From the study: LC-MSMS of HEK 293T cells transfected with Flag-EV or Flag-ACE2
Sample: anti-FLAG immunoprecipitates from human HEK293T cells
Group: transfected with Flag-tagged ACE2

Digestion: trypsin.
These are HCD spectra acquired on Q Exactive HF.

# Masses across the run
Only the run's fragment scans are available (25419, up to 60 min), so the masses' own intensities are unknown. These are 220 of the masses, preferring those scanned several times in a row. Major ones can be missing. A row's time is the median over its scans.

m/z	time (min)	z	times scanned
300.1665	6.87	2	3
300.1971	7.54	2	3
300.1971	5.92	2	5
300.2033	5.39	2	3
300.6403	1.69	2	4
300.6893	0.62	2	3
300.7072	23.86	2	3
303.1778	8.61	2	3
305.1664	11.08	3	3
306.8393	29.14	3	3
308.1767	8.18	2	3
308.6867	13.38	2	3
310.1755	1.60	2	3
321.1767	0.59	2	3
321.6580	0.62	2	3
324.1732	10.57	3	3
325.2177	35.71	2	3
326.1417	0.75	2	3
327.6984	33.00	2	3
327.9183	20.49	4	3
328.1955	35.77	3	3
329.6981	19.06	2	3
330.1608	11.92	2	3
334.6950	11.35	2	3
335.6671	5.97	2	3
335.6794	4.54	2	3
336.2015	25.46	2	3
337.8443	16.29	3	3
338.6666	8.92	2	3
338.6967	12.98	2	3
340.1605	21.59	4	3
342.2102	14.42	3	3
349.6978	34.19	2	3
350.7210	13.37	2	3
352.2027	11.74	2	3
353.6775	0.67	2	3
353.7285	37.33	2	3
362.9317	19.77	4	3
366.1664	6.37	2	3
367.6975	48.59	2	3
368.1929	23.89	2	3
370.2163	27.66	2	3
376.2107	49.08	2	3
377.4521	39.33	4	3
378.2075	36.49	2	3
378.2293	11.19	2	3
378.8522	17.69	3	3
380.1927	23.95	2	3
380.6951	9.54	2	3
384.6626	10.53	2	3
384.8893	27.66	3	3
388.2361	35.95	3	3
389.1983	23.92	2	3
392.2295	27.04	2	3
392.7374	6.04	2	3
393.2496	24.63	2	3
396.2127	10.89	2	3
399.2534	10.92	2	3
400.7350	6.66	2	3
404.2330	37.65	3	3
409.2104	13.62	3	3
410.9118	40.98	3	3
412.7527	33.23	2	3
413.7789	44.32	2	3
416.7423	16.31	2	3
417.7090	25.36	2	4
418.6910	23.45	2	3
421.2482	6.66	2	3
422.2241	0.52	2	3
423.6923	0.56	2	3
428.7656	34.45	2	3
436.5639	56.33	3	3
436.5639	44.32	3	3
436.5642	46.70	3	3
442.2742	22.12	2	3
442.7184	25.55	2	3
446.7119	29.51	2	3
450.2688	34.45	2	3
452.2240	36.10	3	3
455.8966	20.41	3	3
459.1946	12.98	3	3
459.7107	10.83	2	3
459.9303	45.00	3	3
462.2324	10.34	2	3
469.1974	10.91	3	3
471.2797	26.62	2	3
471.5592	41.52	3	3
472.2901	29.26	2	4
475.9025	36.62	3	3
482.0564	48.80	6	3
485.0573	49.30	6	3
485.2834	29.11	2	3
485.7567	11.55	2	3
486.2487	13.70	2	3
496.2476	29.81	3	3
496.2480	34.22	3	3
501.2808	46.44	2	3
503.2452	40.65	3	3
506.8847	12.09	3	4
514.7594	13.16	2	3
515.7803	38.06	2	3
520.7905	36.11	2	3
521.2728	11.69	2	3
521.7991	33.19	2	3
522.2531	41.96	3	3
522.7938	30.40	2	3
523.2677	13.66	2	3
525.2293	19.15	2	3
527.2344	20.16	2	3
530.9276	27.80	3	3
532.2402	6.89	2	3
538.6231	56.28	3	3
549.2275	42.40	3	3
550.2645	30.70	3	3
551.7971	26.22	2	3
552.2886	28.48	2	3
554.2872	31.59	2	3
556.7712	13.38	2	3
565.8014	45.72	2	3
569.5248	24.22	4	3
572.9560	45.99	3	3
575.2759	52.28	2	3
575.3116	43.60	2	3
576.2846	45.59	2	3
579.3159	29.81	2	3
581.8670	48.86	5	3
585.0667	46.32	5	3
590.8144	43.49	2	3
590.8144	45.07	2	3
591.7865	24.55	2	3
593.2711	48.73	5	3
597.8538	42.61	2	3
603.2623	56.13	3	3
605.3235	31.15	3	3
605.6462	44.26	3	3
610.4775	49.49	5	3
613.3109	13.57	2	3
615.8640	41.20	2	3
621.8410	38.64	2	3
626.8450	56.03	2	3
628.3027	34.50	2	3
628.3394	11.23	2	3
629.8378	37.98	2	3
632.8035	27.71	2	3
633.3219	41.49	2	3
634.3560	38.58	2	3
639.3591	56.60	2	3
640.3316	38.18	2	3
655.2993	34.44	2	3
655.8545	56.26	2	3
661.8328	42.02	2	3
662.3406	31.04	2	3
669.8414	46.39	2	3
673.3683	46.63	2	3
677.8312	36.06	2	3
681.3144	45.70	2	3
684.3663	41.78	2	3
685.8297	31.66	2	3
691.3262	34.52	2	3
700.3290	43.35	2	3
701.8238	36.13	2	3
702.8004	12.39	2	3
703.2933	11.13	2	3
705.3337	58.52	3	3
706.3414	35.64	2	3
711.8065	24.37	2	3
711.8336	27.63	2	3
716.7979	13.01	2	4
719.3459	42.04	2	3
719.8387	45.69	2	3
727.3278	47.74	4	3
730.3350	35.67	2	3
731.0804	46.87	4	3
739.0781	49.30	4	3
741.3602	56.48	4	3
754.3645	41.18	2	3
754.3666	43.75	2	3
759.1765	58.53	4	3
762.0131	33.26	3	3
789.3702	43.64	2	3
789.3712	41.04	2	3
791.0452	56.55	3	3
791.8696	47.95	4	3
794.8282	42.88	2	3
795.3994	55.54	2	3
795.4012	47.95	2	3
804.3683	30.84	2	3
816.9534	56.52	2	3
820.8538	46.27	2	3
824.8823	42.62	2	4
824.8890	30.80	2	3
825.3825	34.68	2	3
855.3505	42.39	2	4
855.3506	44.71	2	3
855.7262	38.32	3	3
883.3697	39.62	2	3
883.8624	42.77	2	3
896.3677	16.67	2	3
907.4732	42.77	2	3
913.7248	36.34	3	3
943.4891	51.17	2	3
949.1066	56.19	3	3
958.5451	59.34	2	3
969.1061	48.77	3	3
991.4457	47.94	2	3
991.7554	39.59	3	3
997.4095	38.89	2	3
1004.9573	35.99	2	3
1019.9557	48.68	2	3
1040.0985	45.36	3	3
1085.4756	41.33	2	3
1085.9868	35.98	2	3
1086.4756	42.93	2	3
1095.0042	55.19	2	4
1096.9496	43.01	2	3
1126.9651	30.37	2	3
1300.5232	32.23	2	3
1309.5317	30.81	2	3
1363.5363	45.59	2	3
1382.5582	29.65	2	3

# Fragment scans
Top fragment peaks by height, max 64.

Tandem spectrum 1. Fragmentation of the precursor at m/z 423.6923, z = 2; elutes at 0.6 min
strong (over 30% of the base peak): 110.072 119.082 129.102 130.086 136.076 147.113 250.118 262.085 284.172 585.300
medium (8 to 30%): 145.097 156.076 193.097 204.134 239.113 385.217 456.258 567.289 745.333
Possible peptides:
- TC(+57.02)EATHK, probability 99%
Ion assignments:
- y1-H2O, 129.102
- y1, 147.113
- imm(H), 110.072
- y1-NH3, 130.086
- y5, 585.300
- y2, 284.172
- b2, 262.085
- y4, 456.258
- y6, 745.333
- internal-TH, 239.113
- y5-H2O, 567.289
- y3, 385.217

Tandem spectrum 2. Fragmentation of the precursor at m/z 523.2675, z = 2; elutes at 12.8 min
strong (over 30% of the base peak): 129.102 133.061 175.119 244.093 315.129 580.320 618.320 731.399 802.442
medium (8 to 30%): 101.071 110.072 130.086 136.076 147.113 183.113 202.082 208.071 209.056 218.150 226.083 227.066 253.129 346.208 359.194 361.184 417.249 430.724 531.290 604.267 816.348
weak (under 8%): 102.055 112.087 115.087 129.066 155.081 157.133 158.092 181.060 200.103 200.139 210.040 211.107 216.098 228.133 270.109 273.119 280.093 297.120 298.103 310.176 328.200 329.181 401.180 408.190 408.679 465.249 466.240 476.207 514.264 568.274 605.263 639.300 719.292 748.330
Possible peptides:
- DQALSNAQAK, probability 99%
Ion assignments:
- b2, 244.093
- y6, 618.320
- y8, 802.442
- y7, 731.399
- b3, 315.129
- y1-H2O, 129.102
- b2-NH3, 227.066
- y1, 147.113
- y1-NH3, 130.086
- y4, 417.249
- internal-SN, 202.082
- b2-H2O, 226.083
- y2, 218.150
- y5, 531.290
- imm(Q), 101.071
- y3, 346.208
- b3-NH3, 298.103
- a2, 216.098
- internal-SNA, 273.119
- y3-NH3, 329.181
- precursor-H2O++, 514.264
- internal-QA, 200.103
- b3-H2O, 297.120
- y3-H2O, 328.200
- y2-H2O, 200.139
- internal-SNAQ, 401.180

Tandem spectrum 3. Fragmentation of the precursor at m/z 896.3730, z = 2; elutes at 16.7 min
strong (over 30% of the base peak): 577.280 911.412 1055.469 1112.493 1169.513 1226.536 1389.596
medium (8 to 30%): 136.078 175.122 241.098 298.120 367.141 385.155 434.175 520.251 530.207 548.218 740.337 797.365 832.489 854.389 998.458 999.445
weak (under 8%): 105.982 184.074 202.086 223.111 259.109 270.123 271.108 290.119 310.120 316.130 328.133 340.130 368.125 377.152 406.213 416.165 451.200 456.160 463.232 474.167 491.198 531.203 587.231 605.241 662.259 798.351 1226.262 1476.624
Possible peptides:
- GGSGGSYGGGGSGGGYGGGSGSR, probability 90%
Ion assignments:
- y16, 1226.536
- y15, 1169.513
- y11, 911.412
- y7, 577.280
- y13, 1055.469
- y14, 1112.493
- y17, 1389.596
- y10, 854.389
- y12, 998.458
- b6-H2O, 385.155
- y9, 797.365
- imm(Y), 136.078
- y8, 740.337
- b5-H2O, 298.120
- y6, 520.251
- b7-H2O, 548.218
- b4-H2O, 241.098
- y1, 175.122
- b3, 202.086
- b8-H2O, 605.241
- b9-H2O, 662.259
- y18, 1476.624
- b4, 259.109
- b3-H2O, 184.074
- y4, 406.213
- b5, 316.130
- y5, 463.232

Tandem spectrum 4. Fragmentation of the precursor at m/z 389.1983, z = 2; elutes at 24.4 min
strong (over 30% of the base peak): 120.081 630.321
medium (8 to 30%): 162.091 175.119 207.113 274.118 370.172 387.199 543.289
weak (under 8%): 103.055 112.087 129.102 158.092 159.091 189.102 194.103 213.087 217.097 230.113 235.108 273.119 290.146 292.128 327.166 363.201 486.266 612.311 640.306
Possible peptides:
- FSGVPDR, probability 99%
Ion assignments:
- imm(F), 120.081
- y6, 630.321
- y1, 175.119
- y5, 543.289
- y3, 387.199
- a2, 207.113
- y3-NH3, 370.172
- b3-H2O, 274.118
- b2-H2O, 217.097
- b2, 235.108
- y2, 290.146
- internal-PD, 213.087
- y1-NH3, 158.092
- y6-H2O, 612.311
- y2-NH3, 273.119
- imm(R-NH3), 112.087
- b3, 292.128
- y4, 486.266

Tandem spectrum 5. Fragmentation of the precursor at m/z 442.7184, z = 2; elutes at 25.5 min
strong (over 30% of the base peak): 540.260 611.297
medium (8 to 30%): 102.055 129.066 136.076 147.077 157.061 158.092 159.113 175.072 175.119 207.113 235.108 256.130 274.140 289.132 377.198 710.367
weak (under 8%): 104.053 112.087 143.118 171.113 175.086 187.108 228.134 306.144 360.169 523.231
Possible peptides:
- SSVAYAMR, probability 99%
Ion assignments:
- y5, 611.297
- y4, 540.260
- y6, 710.367
- b3-H2O, 256.130
- a2, 147.077
- y1, 175.119
- b2, 175.072
- y3, 377.198
- y2-NH3, 289.132
- imm(Y), 136.076
- b2-H2O, 157.061
- internal-AY, 235.108
- internal-SV-CO, 159.113
- y1-NH3, 158.092
- internal-AY-CO, 207.113
- b3, 274.140
- internal-AYA, 306.144
- internal-VA-CO, 143.118
- internal-VA, 171.113
- y3-NH3, 360.169
- y4-NH3, 523.231
- imm(M), 104.053
- internal-SV, 187.108
- imm(R-NH3), 112.087

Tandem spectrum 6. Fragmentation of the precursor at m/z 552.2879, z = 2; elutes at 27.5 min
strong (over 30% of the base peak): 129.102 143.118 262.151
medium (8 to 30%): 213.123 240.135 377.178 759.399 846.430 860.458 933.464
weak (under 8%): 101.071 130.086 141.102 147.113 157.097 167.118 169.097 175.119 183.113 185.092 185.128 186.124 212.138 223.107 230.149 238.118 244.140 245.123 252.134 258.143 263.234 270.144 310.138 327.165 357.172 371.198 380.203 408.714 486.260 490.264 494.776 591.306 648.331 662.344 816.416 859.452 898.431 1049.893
Possible peptides:
- KELENLDSR, probability 99%
Ion assignments:
- y2, 262.151
- y7, 846.430
- y3, 377.178
- b2-H2O, 240.135
- y1, 175.119
- a2, 230.149
- b2, 258.143
- y2-NH3, 245.123
- y4, 490.264
- y2-H2O, 244.140

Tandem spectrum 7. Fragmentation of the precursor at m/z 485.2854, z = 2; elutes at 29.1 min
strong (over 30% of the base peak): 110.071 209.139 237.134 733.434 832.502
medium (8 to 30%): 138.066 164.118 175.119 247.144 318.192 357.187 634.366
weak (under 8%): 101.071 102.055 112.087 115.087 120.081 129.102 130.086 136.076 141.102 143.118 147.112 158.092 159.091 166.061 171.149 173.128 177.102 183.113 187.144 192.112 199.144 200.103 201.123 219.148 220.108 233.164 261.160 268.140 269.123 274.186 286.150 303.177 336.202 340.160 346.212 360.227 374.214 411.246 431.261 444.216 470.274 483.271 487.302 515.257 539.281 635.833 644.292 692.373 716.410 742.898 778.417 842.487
Possible peptides:
- HVVFIAQR, probability 99%
Ion assignments:
- y6, 733.434
- imm(H), 110.071
- a2, 209.139
- b2, 237.134
- y7, 832.502
- y5, 634.366
- y1, 175.119
- b3-H2O, 318.192
- y3-NH3, 357.187
- internal-VF, 247.144
- y2-NH3, 286.150
- imm(F), 120.081
- y3, 374.214
- y4, 487.302
- internal-AQ, 200.103
- internal-VFI, 360.227
- b3, 336.202
- internal-VVF, 346.212
- y1-NH3, 158.092
- b7-NH3, 778.417
- y6-NH3, 716.410
- imm(Q), 101.071
- internal-VF-CO, 219.148
- internal-VV-CO, 171.149
- internal-VV, 199.144
- y4-NH3, 470.274
- imm(R-NH3), 112.087
- y2, 303.177
- internal-FI, 261.160
- internal-VFIA, 431.261
- b4, 483.271
- internal-FI-CO, 233.164

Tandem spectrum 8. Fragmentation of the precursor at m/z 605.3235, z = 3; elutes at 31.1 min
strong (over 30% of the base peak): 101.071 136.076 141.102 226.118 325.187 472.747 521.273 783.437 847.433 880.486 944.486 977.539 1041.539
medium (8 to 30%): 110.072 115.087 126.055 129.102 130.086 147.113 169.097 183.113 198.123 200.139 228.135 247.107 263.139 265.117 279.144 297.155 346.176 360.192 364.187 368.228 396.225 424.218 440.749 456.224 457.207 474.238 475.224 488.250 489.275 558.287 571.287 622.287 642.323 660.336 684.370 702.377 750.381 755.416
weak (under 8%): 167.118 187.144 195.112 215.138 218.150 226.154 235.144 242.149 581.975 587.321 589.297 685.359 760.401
Possible peptides:
- APQVYTIPPPKEQM(+15.99)AK, probability 99%
Ion assignments:
- y9++, 521.273
- y9, 1041.539
- y8++, 472.747
- internal-PQ, 226.118
- y9-CH4SO, 977.539
- imm(Q), 101.071
- y7, 847.433
- y8, 944.486
- a2, 141.102
- y7-CH4SO, 783.437
- internal-PQV, 325.187
- y8-CH4SO, 880.486
- imm(Y), 136.076
- y9-CH4SO++, 489.275
- y1-H2O, 129.102
- b2, 169.097
- y7++, 424.218
- y8-CH4SO++, 440.749
- internal-VYT-H2O, 346.176
- internal-VYT, 364.187
- y1, 147.113
- internal-YT, 265.117
- y2-H2O, 200.139
- internal-YT-H2O, 247.107
- y1-NH3, 130.086
- b4, 396.225
- b6-H2O, 642.323
- b3, 297.155
- internal-VY, 263.139
- y6, 750.381
- internal-QV, 228.135
- b6, 660.336
- internal-PQVYTI, 702.377
- y5, 622.287
- internal-PQVY, 488.250
- b3-H2O, 279.144
- y5-CH4SO, 558.287
- internal-PQ-CO, 198.123
- a4, 368.228
- internal-VY-CO, 235.144
- internal-TI, 215.138
- internal-TI-CO, 187.144
- internal-PP-CO, 167.118
- internal-PK, 226.154
- y2, 218.150
- internal-PP, 195.112
- internal-PQVYT, 589.297

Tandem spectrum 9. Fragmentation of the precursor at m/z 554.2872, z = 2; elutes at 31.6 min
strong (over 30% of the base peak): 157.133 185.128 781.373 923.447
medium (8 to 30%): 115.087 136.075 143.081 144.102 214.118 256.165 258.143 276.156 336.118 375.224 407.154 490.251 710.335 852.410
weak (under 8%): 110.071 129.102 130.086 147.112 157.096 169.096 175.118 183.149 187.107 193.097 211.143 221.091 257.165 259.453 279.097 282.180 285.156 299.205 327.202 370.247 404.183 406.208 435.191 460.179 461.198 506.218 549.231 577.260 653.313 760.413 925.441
Possible peptides:
- ALAAAGYDVEK, probability 99%
Ion assignments:
- a2, 157.133
- b2, 185.128
- y7, 781.373
- y9, 923.447
- b3, 256.165
- y6, 710.335
- y8, 852.410
- internal-AA, 143.081
- internal-GYD, 336.118
- y3, 375.224
- internal-AGYD, 407.154
- internal-AA-CO, 115.087
- y4, 490.251
- y2-H2O, 258.143
- y2, 276.156
- imm(Y), 136.075
- internal-AAA, 214.118
- y1-H2O, 129.102
- b4, 327.202
- y1, 147.112
- y5, 653.313
- internal-YD, 279.097
- y1-NH3, 130.086
- a4, 299.205
- internal-GY, 221.091
- internal-GY-CO, 193.097

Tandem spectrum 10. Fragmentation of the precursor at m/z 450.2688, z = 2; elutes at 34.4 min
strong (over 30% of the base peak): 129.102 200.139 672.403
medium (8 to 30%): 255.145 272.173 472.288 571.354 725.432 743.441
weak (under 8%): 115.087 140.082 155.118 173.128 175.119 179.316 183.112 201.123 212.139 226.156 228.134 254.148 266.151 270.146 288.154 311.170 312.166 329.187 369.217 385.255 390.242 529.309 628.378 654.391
Possible peptides:
- (+57.02)-VATVSLPR, probability 85%
Ion assignments:
- a1, 129.102
- y6, 672.403
- a2, 200.139
- y7, 743.441
- y2-NH3, 255.145
- y4, 472.288
- y5, 571.354
- y2, 272.173
- b2, 228.134
- internal-TV-CO, 173.128
- b3-H2O, 311.170
- internal-TV-H2O, 183.112
- y3, 385.255
- y1, 175.119
- b3, 329.187
- internal-TV, 201.123
- internal-TVS, 288.154
- internal-TVS-H2O, 270.146
- y6-H2O, 654.391

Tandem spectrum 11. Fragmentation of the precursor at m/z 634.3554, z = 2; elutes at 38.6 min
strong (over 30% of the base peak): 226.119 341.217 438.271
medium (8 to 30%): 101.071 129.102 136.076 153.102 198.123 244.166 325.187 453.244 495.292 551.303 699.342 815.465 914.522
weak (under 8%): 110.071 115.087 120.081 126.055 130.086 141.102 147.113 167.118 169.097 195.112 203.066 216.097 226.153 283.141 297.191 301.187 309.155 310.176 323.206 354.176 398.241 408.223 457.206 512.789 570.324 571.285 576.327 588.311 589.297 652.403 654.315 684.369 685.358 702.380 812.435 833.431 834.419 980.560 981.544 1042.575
Possible peptides:
- (+57.02)-APQVYTIPPPK, probability 90%
Ion assignments:
- y4, 438.271
- y3, 341.217
- b2, 226.119
- a1, 101.071
- y2, 244.166
- internal-PQV, 325.187
- b6-H2O, 699.342
- y7, 815.465
- y8, 914.522
- y1-H2O, 129.102
- imm(Y), 136.076
- b4, 453.244
- a2, 198.123
- internal-PP, 195.112
- y1, 147.113
- b3, 354.176
- y10++, 570.324
- y2-H2O, 226.153
- internal-PQVYT, 589.297
- y6, 652.403
- b7-H2O, 812.435
- y9-H2O++, 512.789
- y1-NH3, 130.086
- internal-PQVYTI, 702.380
- y3-H2O, 323.206
- internal-PP-CO, 167.118

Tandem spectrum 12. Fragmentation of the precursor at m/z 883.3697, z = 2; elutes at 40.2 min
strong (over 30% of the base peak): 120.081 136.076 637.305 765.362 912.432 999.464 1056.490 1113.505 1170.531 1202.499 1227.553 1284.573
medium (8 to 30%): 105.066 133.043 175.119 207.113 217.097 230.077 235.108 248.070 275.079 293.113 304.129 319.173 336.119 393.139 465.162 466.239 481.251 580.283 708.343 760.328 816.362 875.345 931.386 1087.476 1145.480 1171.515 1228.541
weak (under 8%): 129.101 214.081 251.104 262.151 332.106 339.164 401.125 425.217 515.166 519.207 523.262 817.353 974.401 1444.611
Possible peptides:
- FSSC(+57.02)GGGGGSFGAGGGFGSR, probability 99%
Ion assignments:
- y9, 765.362
- y16, 1284.573
- y7, 637.305
- y13, 1113.505
- imm(F), 120.081
- y10, 912.432
- y15, 1227.553
- y14, 1170.531
- y12, 1056.490
- y11, 999.464
- y8, 708.343
- b2, 235.108
- b3-H2O, 304.129
- imm(C(cam)), 133.043
- y1, 175.119
- y6, 580.283
- a2, 207.113
- y3, 319.173
- b2-H2O, 217.097
- internal-C(+57.02)GG, 275.079
- internal-SC(+57.02), 248.070
- y4, 466.239
- y17, 1444.611
- y2, 262.151
- y5, 523.262

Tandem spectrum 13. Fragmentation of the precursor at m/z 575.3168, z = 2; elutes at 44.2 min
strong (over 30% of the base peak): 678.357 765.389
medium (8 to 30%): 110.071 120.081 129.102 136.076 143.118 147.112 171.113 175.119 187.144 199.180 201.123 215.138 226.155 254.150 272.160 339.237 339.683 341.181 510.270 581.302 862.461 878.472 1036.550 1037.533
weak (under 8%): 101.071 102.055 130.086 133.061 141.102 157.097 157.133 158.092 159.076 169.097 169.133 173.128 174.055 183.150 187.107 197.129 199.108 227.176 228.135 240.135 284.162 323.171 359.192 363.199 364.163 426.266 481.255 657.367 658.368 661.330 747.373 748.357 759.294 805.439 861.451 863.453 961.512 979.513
Possible peptides:
- LGTLSPAFSTR, probability 99%
Ion assignments:
- y6, 678.357
- y7, 765.389
- b3-H2O, 254.150
- imm(F), 120.081
- y8, 878.472
- y1, 175.119
- internal-TL-CO, 187.144
- b3, 272.160
- b2, 171.113
- internal-LS, 201.123
- y10, 1036.550
- y6++, 339.683
- y4, 510.270
- internal-TL, 215.138
- y5, 581.302
- a2, 143.118
- internal-GT, 159.076
- y1-NH3, 158.092
- internal-LS-CO, 173.128
- y9, 979.513
- internal-PA, 169.097
- y6-NH3, 661.330
- y8-NH3, 861.451
- internal-GTLS, 359.192
- y9-H2O, 961.512
- internal-TL-H2O, 197.129
- y7-H2O, 747.373
- internal-PA-CO, 141.102
- y3, 363.199
- y7-NH3, 748.357
- y9-H2O++, 481.255

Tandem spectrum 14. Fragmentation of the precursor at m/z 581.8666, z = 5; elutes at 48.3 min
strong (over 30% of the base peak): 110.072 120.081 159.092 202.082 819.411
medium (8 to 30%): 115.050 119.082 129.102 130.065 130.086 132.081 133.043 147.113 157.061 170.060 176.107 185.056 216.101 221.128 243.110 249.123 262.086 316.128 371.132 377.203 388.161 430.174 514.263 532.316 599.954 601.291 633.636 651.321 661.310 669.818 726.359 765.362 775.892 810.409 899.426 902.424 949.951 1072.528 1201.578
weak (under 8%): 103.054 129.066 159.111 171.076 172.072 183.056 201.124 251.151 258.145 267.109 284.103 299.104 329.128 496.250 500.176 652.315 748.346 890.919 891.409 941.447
Possible peptides:
- SNWEAGNTFTC(+57.02)SVLHEGLHNHHTEK, probability 99%
Ion assignments:
- imm(F), 120.081
- imm(W), 159.092
- imm(H), 110.072
- b2, 202.082
- y14++, 819.411
- y11++, 669.818
- y12++, 726.359
- y15++, 899.426
- y1-H2O, 129.102
- y4, 514.263
- y3, 377.203
- b2-NH3, 185.056
- y1, 147.113
- y16++, 949.951
- y16+++, 633.636
- internal-TC(+57.02), 262.086
- y1-NH3, 130.086
- y5, 651.321
- imm(C(cam)), 133.043
- y6, 765.362
- y13++, 775.892
- y9, 1072.528
- y15+++, 599.954
- b3-NH3, 371.132
- b3, 388.161
- y7, 902.424
- y4-NH3++, 249.123
- internal-WE, 316.128
- y14-H2O++, 810.409
- y11-NH3++, 661.310
- y10, 1201.578
- internal-AGN, 243.110
- y10++, 601.291
- internal-NWE, 430.174
- internal-GN, 172.072
- internal-AG, 129.066
- y4-H2O, 496.250
- internal-HE, 267.109
- y15-NH3++, 890.919
- b4-NH3, 500.176
- y2-H2O, 258.145
- internal-LH, 251.151

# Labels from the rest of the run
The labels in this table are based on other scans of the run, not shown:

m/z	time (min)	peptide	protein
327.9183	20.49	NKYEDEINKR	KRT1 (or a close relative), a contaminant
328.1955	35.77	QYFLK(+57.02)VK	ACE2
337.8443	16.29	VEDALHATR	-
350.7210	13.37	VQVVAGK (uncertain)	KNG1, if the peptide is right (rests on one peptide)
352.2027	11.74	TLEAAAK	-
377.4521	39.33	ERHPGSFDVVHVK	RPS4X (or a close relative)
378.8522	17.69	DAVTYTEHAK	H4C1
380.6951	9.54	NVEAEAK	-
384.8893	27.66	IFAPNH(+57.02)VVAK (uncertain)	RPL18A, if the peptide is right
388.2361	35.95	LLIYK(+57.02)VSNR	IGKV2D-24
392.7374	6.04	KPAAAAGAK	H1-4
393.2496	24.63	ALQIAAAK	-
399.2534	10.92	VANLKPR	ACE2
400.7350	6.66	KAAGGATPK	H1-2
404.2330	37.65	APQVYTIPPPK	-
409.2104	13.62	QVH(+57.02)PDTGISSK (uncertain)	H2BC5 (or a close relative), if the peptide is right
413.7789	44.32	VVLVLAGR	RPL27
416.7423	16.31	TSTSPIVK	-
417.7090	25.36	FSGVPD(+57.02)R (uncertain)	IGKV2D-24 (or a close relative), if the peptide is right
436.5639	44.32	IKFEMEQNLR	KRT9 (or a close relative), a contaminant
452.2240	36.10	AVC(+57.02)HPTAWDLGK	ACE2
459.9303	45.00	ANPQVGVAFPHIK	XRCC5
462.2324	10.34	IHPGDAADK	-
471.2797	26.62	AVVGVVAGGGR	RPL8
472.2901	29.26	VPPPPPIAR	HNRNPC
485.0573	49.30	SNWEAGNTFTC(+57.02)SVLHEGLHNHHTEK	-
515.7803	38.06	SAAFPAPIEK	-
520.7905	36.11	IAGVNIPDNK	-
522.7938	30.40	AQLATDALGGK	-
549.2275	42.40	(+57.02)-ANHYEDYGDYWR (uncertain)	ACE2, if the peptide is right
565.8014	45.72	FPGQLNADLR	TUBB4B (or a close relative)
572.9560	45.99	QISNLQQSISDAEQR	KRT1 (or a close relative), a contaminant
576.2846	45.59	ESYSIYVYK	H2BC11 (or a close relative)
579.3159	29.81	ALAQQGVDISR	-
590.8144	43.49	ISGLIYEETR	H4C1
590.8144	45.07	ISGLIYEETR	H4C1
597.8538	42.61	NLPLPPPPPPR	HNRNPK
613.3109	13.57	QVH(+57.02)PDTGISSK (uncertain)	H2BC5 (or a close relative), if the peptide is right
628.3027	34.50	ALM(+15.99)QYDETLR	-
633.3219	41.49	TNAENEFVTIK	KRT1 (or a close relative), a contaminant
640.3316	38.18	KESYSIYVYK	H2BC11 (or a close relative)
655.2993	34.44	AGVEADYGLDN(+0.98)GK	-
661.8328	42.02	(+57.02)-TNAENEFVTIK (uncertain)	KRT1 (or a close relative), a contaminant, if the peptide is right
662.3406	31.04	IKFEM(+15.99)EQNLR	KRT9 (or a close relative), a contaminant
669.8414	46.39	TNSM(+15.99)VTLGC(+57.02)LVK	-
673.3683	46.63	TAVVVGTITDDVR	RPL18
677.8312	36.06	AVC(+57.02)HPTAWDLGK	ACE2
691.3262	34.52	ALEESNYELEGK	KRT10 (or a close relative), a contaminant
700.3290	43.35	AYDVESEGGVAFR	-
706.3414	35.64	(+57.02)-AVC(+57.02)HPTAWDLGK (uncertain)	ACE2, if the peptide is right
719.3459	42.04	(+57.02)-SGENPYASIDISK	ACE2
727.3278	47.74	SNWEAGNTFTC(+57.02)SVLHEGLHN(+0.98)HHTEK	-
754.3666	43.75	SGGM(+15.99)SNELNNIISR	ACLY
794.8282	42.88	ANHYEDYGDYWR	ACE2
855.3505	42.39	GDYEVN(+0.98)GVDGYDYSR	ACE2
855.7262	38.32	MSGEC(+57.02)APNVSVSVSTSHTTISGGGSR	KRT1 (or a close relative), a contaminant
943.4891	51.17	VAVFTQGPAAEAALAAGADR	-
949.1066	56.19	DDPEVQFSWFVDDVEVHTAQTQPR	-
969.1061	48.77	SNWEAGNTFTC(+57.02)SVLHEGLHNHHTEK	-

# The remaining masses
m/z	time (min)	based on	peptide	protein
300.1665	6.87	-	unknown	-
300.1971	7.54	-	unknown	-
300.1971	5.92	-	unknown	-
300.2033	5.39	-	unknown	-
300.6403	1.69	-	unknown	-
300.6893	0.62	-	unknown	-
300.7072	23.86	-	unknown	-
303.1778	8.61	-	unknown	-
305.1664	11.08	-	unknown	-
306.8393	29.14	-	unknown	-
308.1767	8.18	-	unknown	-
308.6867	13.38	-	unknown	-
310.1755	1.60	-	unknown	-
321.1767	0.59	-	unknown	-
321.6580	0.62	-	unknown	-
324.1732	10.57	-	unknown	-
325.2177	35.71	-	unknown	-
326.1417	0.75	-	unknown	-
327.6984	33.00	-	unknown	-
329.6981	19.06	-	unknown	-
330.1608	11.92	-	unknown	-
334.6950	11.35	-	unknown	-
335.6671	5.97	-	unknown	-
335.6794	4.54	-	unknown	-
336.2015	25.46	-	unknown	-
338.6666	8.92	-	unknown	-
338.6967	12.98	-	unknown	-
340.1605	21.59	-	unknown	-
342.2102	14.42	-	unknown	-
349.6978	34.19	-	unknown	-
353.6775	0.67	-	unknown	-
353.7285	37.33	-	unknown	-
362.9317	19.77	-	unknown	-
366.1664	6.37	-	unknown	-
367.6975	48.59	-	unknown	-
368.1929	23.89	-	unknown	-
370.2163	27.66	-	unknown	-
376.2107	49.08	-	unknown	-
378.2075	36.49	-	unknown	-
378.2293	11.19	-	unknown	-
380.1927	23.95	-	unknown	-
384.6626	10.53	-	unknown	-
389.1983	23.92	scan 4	FSGVPDR	IGKV2D-24 (or a close relative)
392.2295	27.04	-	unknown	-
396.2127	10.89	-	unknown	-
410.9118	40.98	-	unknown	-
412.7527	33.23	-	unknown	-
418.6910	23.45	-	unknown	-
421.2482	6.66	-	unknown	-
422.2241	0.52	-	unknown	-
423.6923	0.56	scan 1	TC(+57.02)EATHK	-
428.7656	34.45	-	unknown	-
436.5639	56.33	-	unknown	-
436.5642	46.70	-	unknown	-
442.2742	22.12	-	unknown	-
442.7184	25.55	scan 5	SSVAYAMR	ACE2
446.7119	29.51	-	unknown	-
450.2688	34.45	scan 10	(+57.02)-VATVSLPR	Trypsin (P00761) of Sus scrofa, a contaminant
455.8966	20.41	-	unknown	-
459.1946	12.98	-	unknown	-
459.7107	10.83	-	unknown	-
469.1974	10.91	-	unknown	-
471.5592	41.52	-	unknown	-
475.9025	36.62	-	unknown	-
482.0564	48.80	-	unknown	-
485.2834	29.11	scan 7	HVVFIAQR	RPS7
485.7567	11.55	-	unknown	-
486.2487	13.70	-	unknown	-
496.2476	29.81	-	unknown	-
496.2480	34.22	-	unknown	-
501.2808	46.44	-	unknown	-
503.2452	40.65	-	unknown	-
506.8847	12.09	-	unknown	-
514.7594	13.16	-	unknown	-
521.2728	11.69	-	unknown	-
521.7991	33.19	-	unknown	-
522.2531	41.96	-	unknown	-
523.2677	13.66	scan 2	DQALSNAQAK	AMOT
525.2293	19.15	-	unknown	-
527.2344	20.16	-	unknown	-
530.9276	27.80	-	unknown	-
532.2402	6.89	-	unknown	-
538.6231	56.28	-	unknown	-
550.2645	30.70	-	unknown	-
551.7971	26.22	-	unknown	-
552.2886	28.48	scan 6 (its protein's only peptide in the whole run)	KELENLDSR	MSH5 (rests on one peptide)
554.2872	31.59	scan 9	ALAAAGYDVEK	H1-2 (or a close relative)
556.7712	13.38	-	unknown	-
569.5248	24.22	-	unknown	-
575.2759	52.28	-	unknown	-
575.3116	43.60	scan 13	LGTLSPAFSTR	SND1
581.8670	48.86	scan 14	SNWEAGNTFTC(+57.02)SVLHEGLHNHHTEK	-
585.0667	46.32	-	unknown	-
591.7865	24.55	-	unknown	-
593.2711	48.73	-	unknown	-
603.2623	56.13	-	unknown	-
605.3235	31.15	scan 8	APQVYTIPPPKEQM(+15.99)AK	-
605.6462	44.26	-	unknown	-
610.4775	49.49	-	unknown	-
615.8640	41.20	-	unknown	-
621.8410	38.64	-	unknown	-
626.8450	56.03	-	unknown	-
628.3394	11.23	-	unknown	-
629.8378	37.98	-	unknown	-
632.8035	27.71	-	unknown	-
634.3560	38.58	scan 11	(+57.02)-APQVYTIPPPK	-
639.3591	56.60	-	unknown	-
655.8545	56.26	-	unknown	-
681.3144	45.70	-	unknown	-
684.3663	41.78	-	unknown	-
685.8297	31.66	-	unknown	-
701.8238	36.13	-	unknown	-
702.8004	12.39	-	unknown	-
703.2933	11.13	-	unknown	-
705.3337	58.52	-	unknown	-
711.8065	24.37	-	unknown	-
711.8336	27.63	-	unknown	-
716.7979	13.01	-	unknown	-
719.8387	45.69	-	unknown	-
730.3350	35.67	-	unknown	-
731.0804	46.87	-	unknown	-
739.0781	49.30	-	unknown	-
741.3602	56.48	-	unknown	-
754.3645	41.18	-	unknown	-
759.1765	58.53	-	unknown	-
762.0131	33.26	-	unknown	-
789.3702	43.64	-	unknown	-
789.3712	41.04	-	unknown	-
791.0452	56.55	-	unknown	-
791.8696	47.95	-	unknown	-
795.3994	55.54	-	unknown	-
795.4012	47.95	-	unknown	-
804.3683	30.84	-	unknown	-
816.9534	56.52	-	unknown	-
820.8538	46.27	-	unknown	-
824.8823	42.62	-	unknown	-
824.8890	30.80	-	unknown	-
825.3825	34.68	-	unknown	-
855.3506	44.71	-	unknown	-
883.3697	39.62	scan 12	FSSC(+57.02)GGGGGSFGAGGGFGSR	KRT1 (or a close relative), a contaminant
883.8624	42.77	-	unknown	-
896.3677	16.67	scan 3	GGSGGSYGGGGSGGGYGGGSGSR	KRT9 (or a close relative), a contaminant
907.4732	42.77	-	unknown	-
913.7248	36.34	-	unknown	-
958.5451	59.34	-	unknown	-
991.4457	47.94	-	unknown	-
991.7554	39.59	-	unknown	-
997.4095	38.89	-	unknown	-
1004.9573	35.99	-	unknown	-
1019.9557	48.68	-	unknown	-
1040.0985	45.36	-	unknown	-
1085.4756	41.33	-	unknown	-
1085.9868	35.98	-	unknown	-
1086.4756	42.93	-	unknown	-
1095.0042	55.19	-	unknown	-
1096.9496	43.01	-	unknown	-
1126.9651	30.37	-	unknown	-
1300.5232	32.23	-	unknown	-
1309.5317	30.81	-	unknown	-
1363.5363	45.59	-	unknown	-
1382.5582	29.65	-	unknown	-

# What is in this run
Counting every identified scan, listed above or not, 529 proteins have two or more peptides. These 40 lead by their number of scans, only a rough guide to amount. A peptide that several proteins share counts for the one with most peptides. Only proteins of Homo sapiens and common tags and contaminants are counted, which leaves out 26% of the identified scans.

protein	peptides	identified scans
Angiotensin-converting enzyme 2 (ACE2, Q9BYF1)	106	347
Keratin, type II cytoskeletal 1 (KRT1, P04264), a common contaminant	51	111
Keratin, type I cytoskeletal 10 (KRT10, P13645), a common contaminant	41	93
Keratin, type I cytoskeletal 9 (KRT9, P35527), a common contaminant	37	75
Keratin, type II cytoskeletal 2 epidermal (KRT2, P35908), a common contaminant	34	64
Poly [ADP-ribose] polymerase 1 (PARP1, P09874)	40	57
Trypsin (P00761, Sus scrofa), a common contaminant	21	53
Albumin (ALB, P02769, Bos taurus), a common contaminant	32	51
Alpha-2-HS-glycoprotein (AHSG, P12763, Bos taurus), a common contaminant	10	47
Heterogeneous nuclear ribonucleoprotein U (HNRNPU, Q00839)	26	40
Histone H4 (H4C1, P62805)	9	37
Myosin-9 (MYH9, P35579)	31	36
ATP-dependent RNA helicase A (DHX9, Q08211)	28	33
Vimentin (VIM, P08670)	28	33
Ubiquitin-ribosomal protein eL40 fusion protein (UBA52, P62987) (or a close relative)	5	33
Keratin, type I cytoskeletal 14 (KRT14, P02533), a common contaminant	23	30
Histone H1.2 (H1-2, P16403)	14	30
Fatty acid synthase (FASN, P49327)	27	29
Large ribosomal subunit protein eL8 (RPL7A, P62424)	17	29
DNA-dependent protein kinase catalytic subunit (PRKDC, P78527)	26	28
Heterogeneous nuclear ribonucleoprotein M (HNRNPM, P52272)	22	28
Nucleolar RNA helicase 2 (DDX21, Q9NR30)	22	28
Heat shock protein HSP 90-beta (HSP90AB1, P08238)	21	28
Desmoplakin (DSP, P15924)	27	27
Interleukin enhancer-binding factor 3 (ILF3, Q12906)	19	27
Large ribosomal subunit protein uL4 (RPL4, P36578)	16	27
Heterogeneous nuclear ribonucleoprotein K (HNRNPK, P61978)	16	26
Tubulin alpha-1A chain (TUBA1A, Q71U36) (or a close relative)	16	26
Keratin, type II cytoskeletal 5 (KRT5, P13647), a common contaminant	22	25
Small ribosomal subunit protein uS3 (RPS3, P23396)	15	24
Leucine-rich PPR motif-containing protein, mitochondrial (LRPPRC, P42704)	21	22
Hornerin (HRNR, Q86YZ3), a common contaminant	18	22
Small ribosomal subunit protein eS4, X isoform (RPS4X, P62701)	13	22
Clathrin heavy chain 1 (CLTC, Q00610)	21	21
Staphylococcal nuclease domain-containing protein 1 (SND1, Q7KZF4)	19	21
Probable ATP-dependent RNA helicase DDX17 (DDX17, Q92841)	17	21
Tubulin beta-4B chain (TUBB4B, P68371)	12	21
Small ribosomal subunit protein eS1 (RPS3A, P61247)	9	21
Bifunctional glutamate/proline--tRNA ligase (EPRS1, P07814)	20	20
Keratin, type II cytoskeletal 6A (KRT6A, P02538), a common contaminant	17	20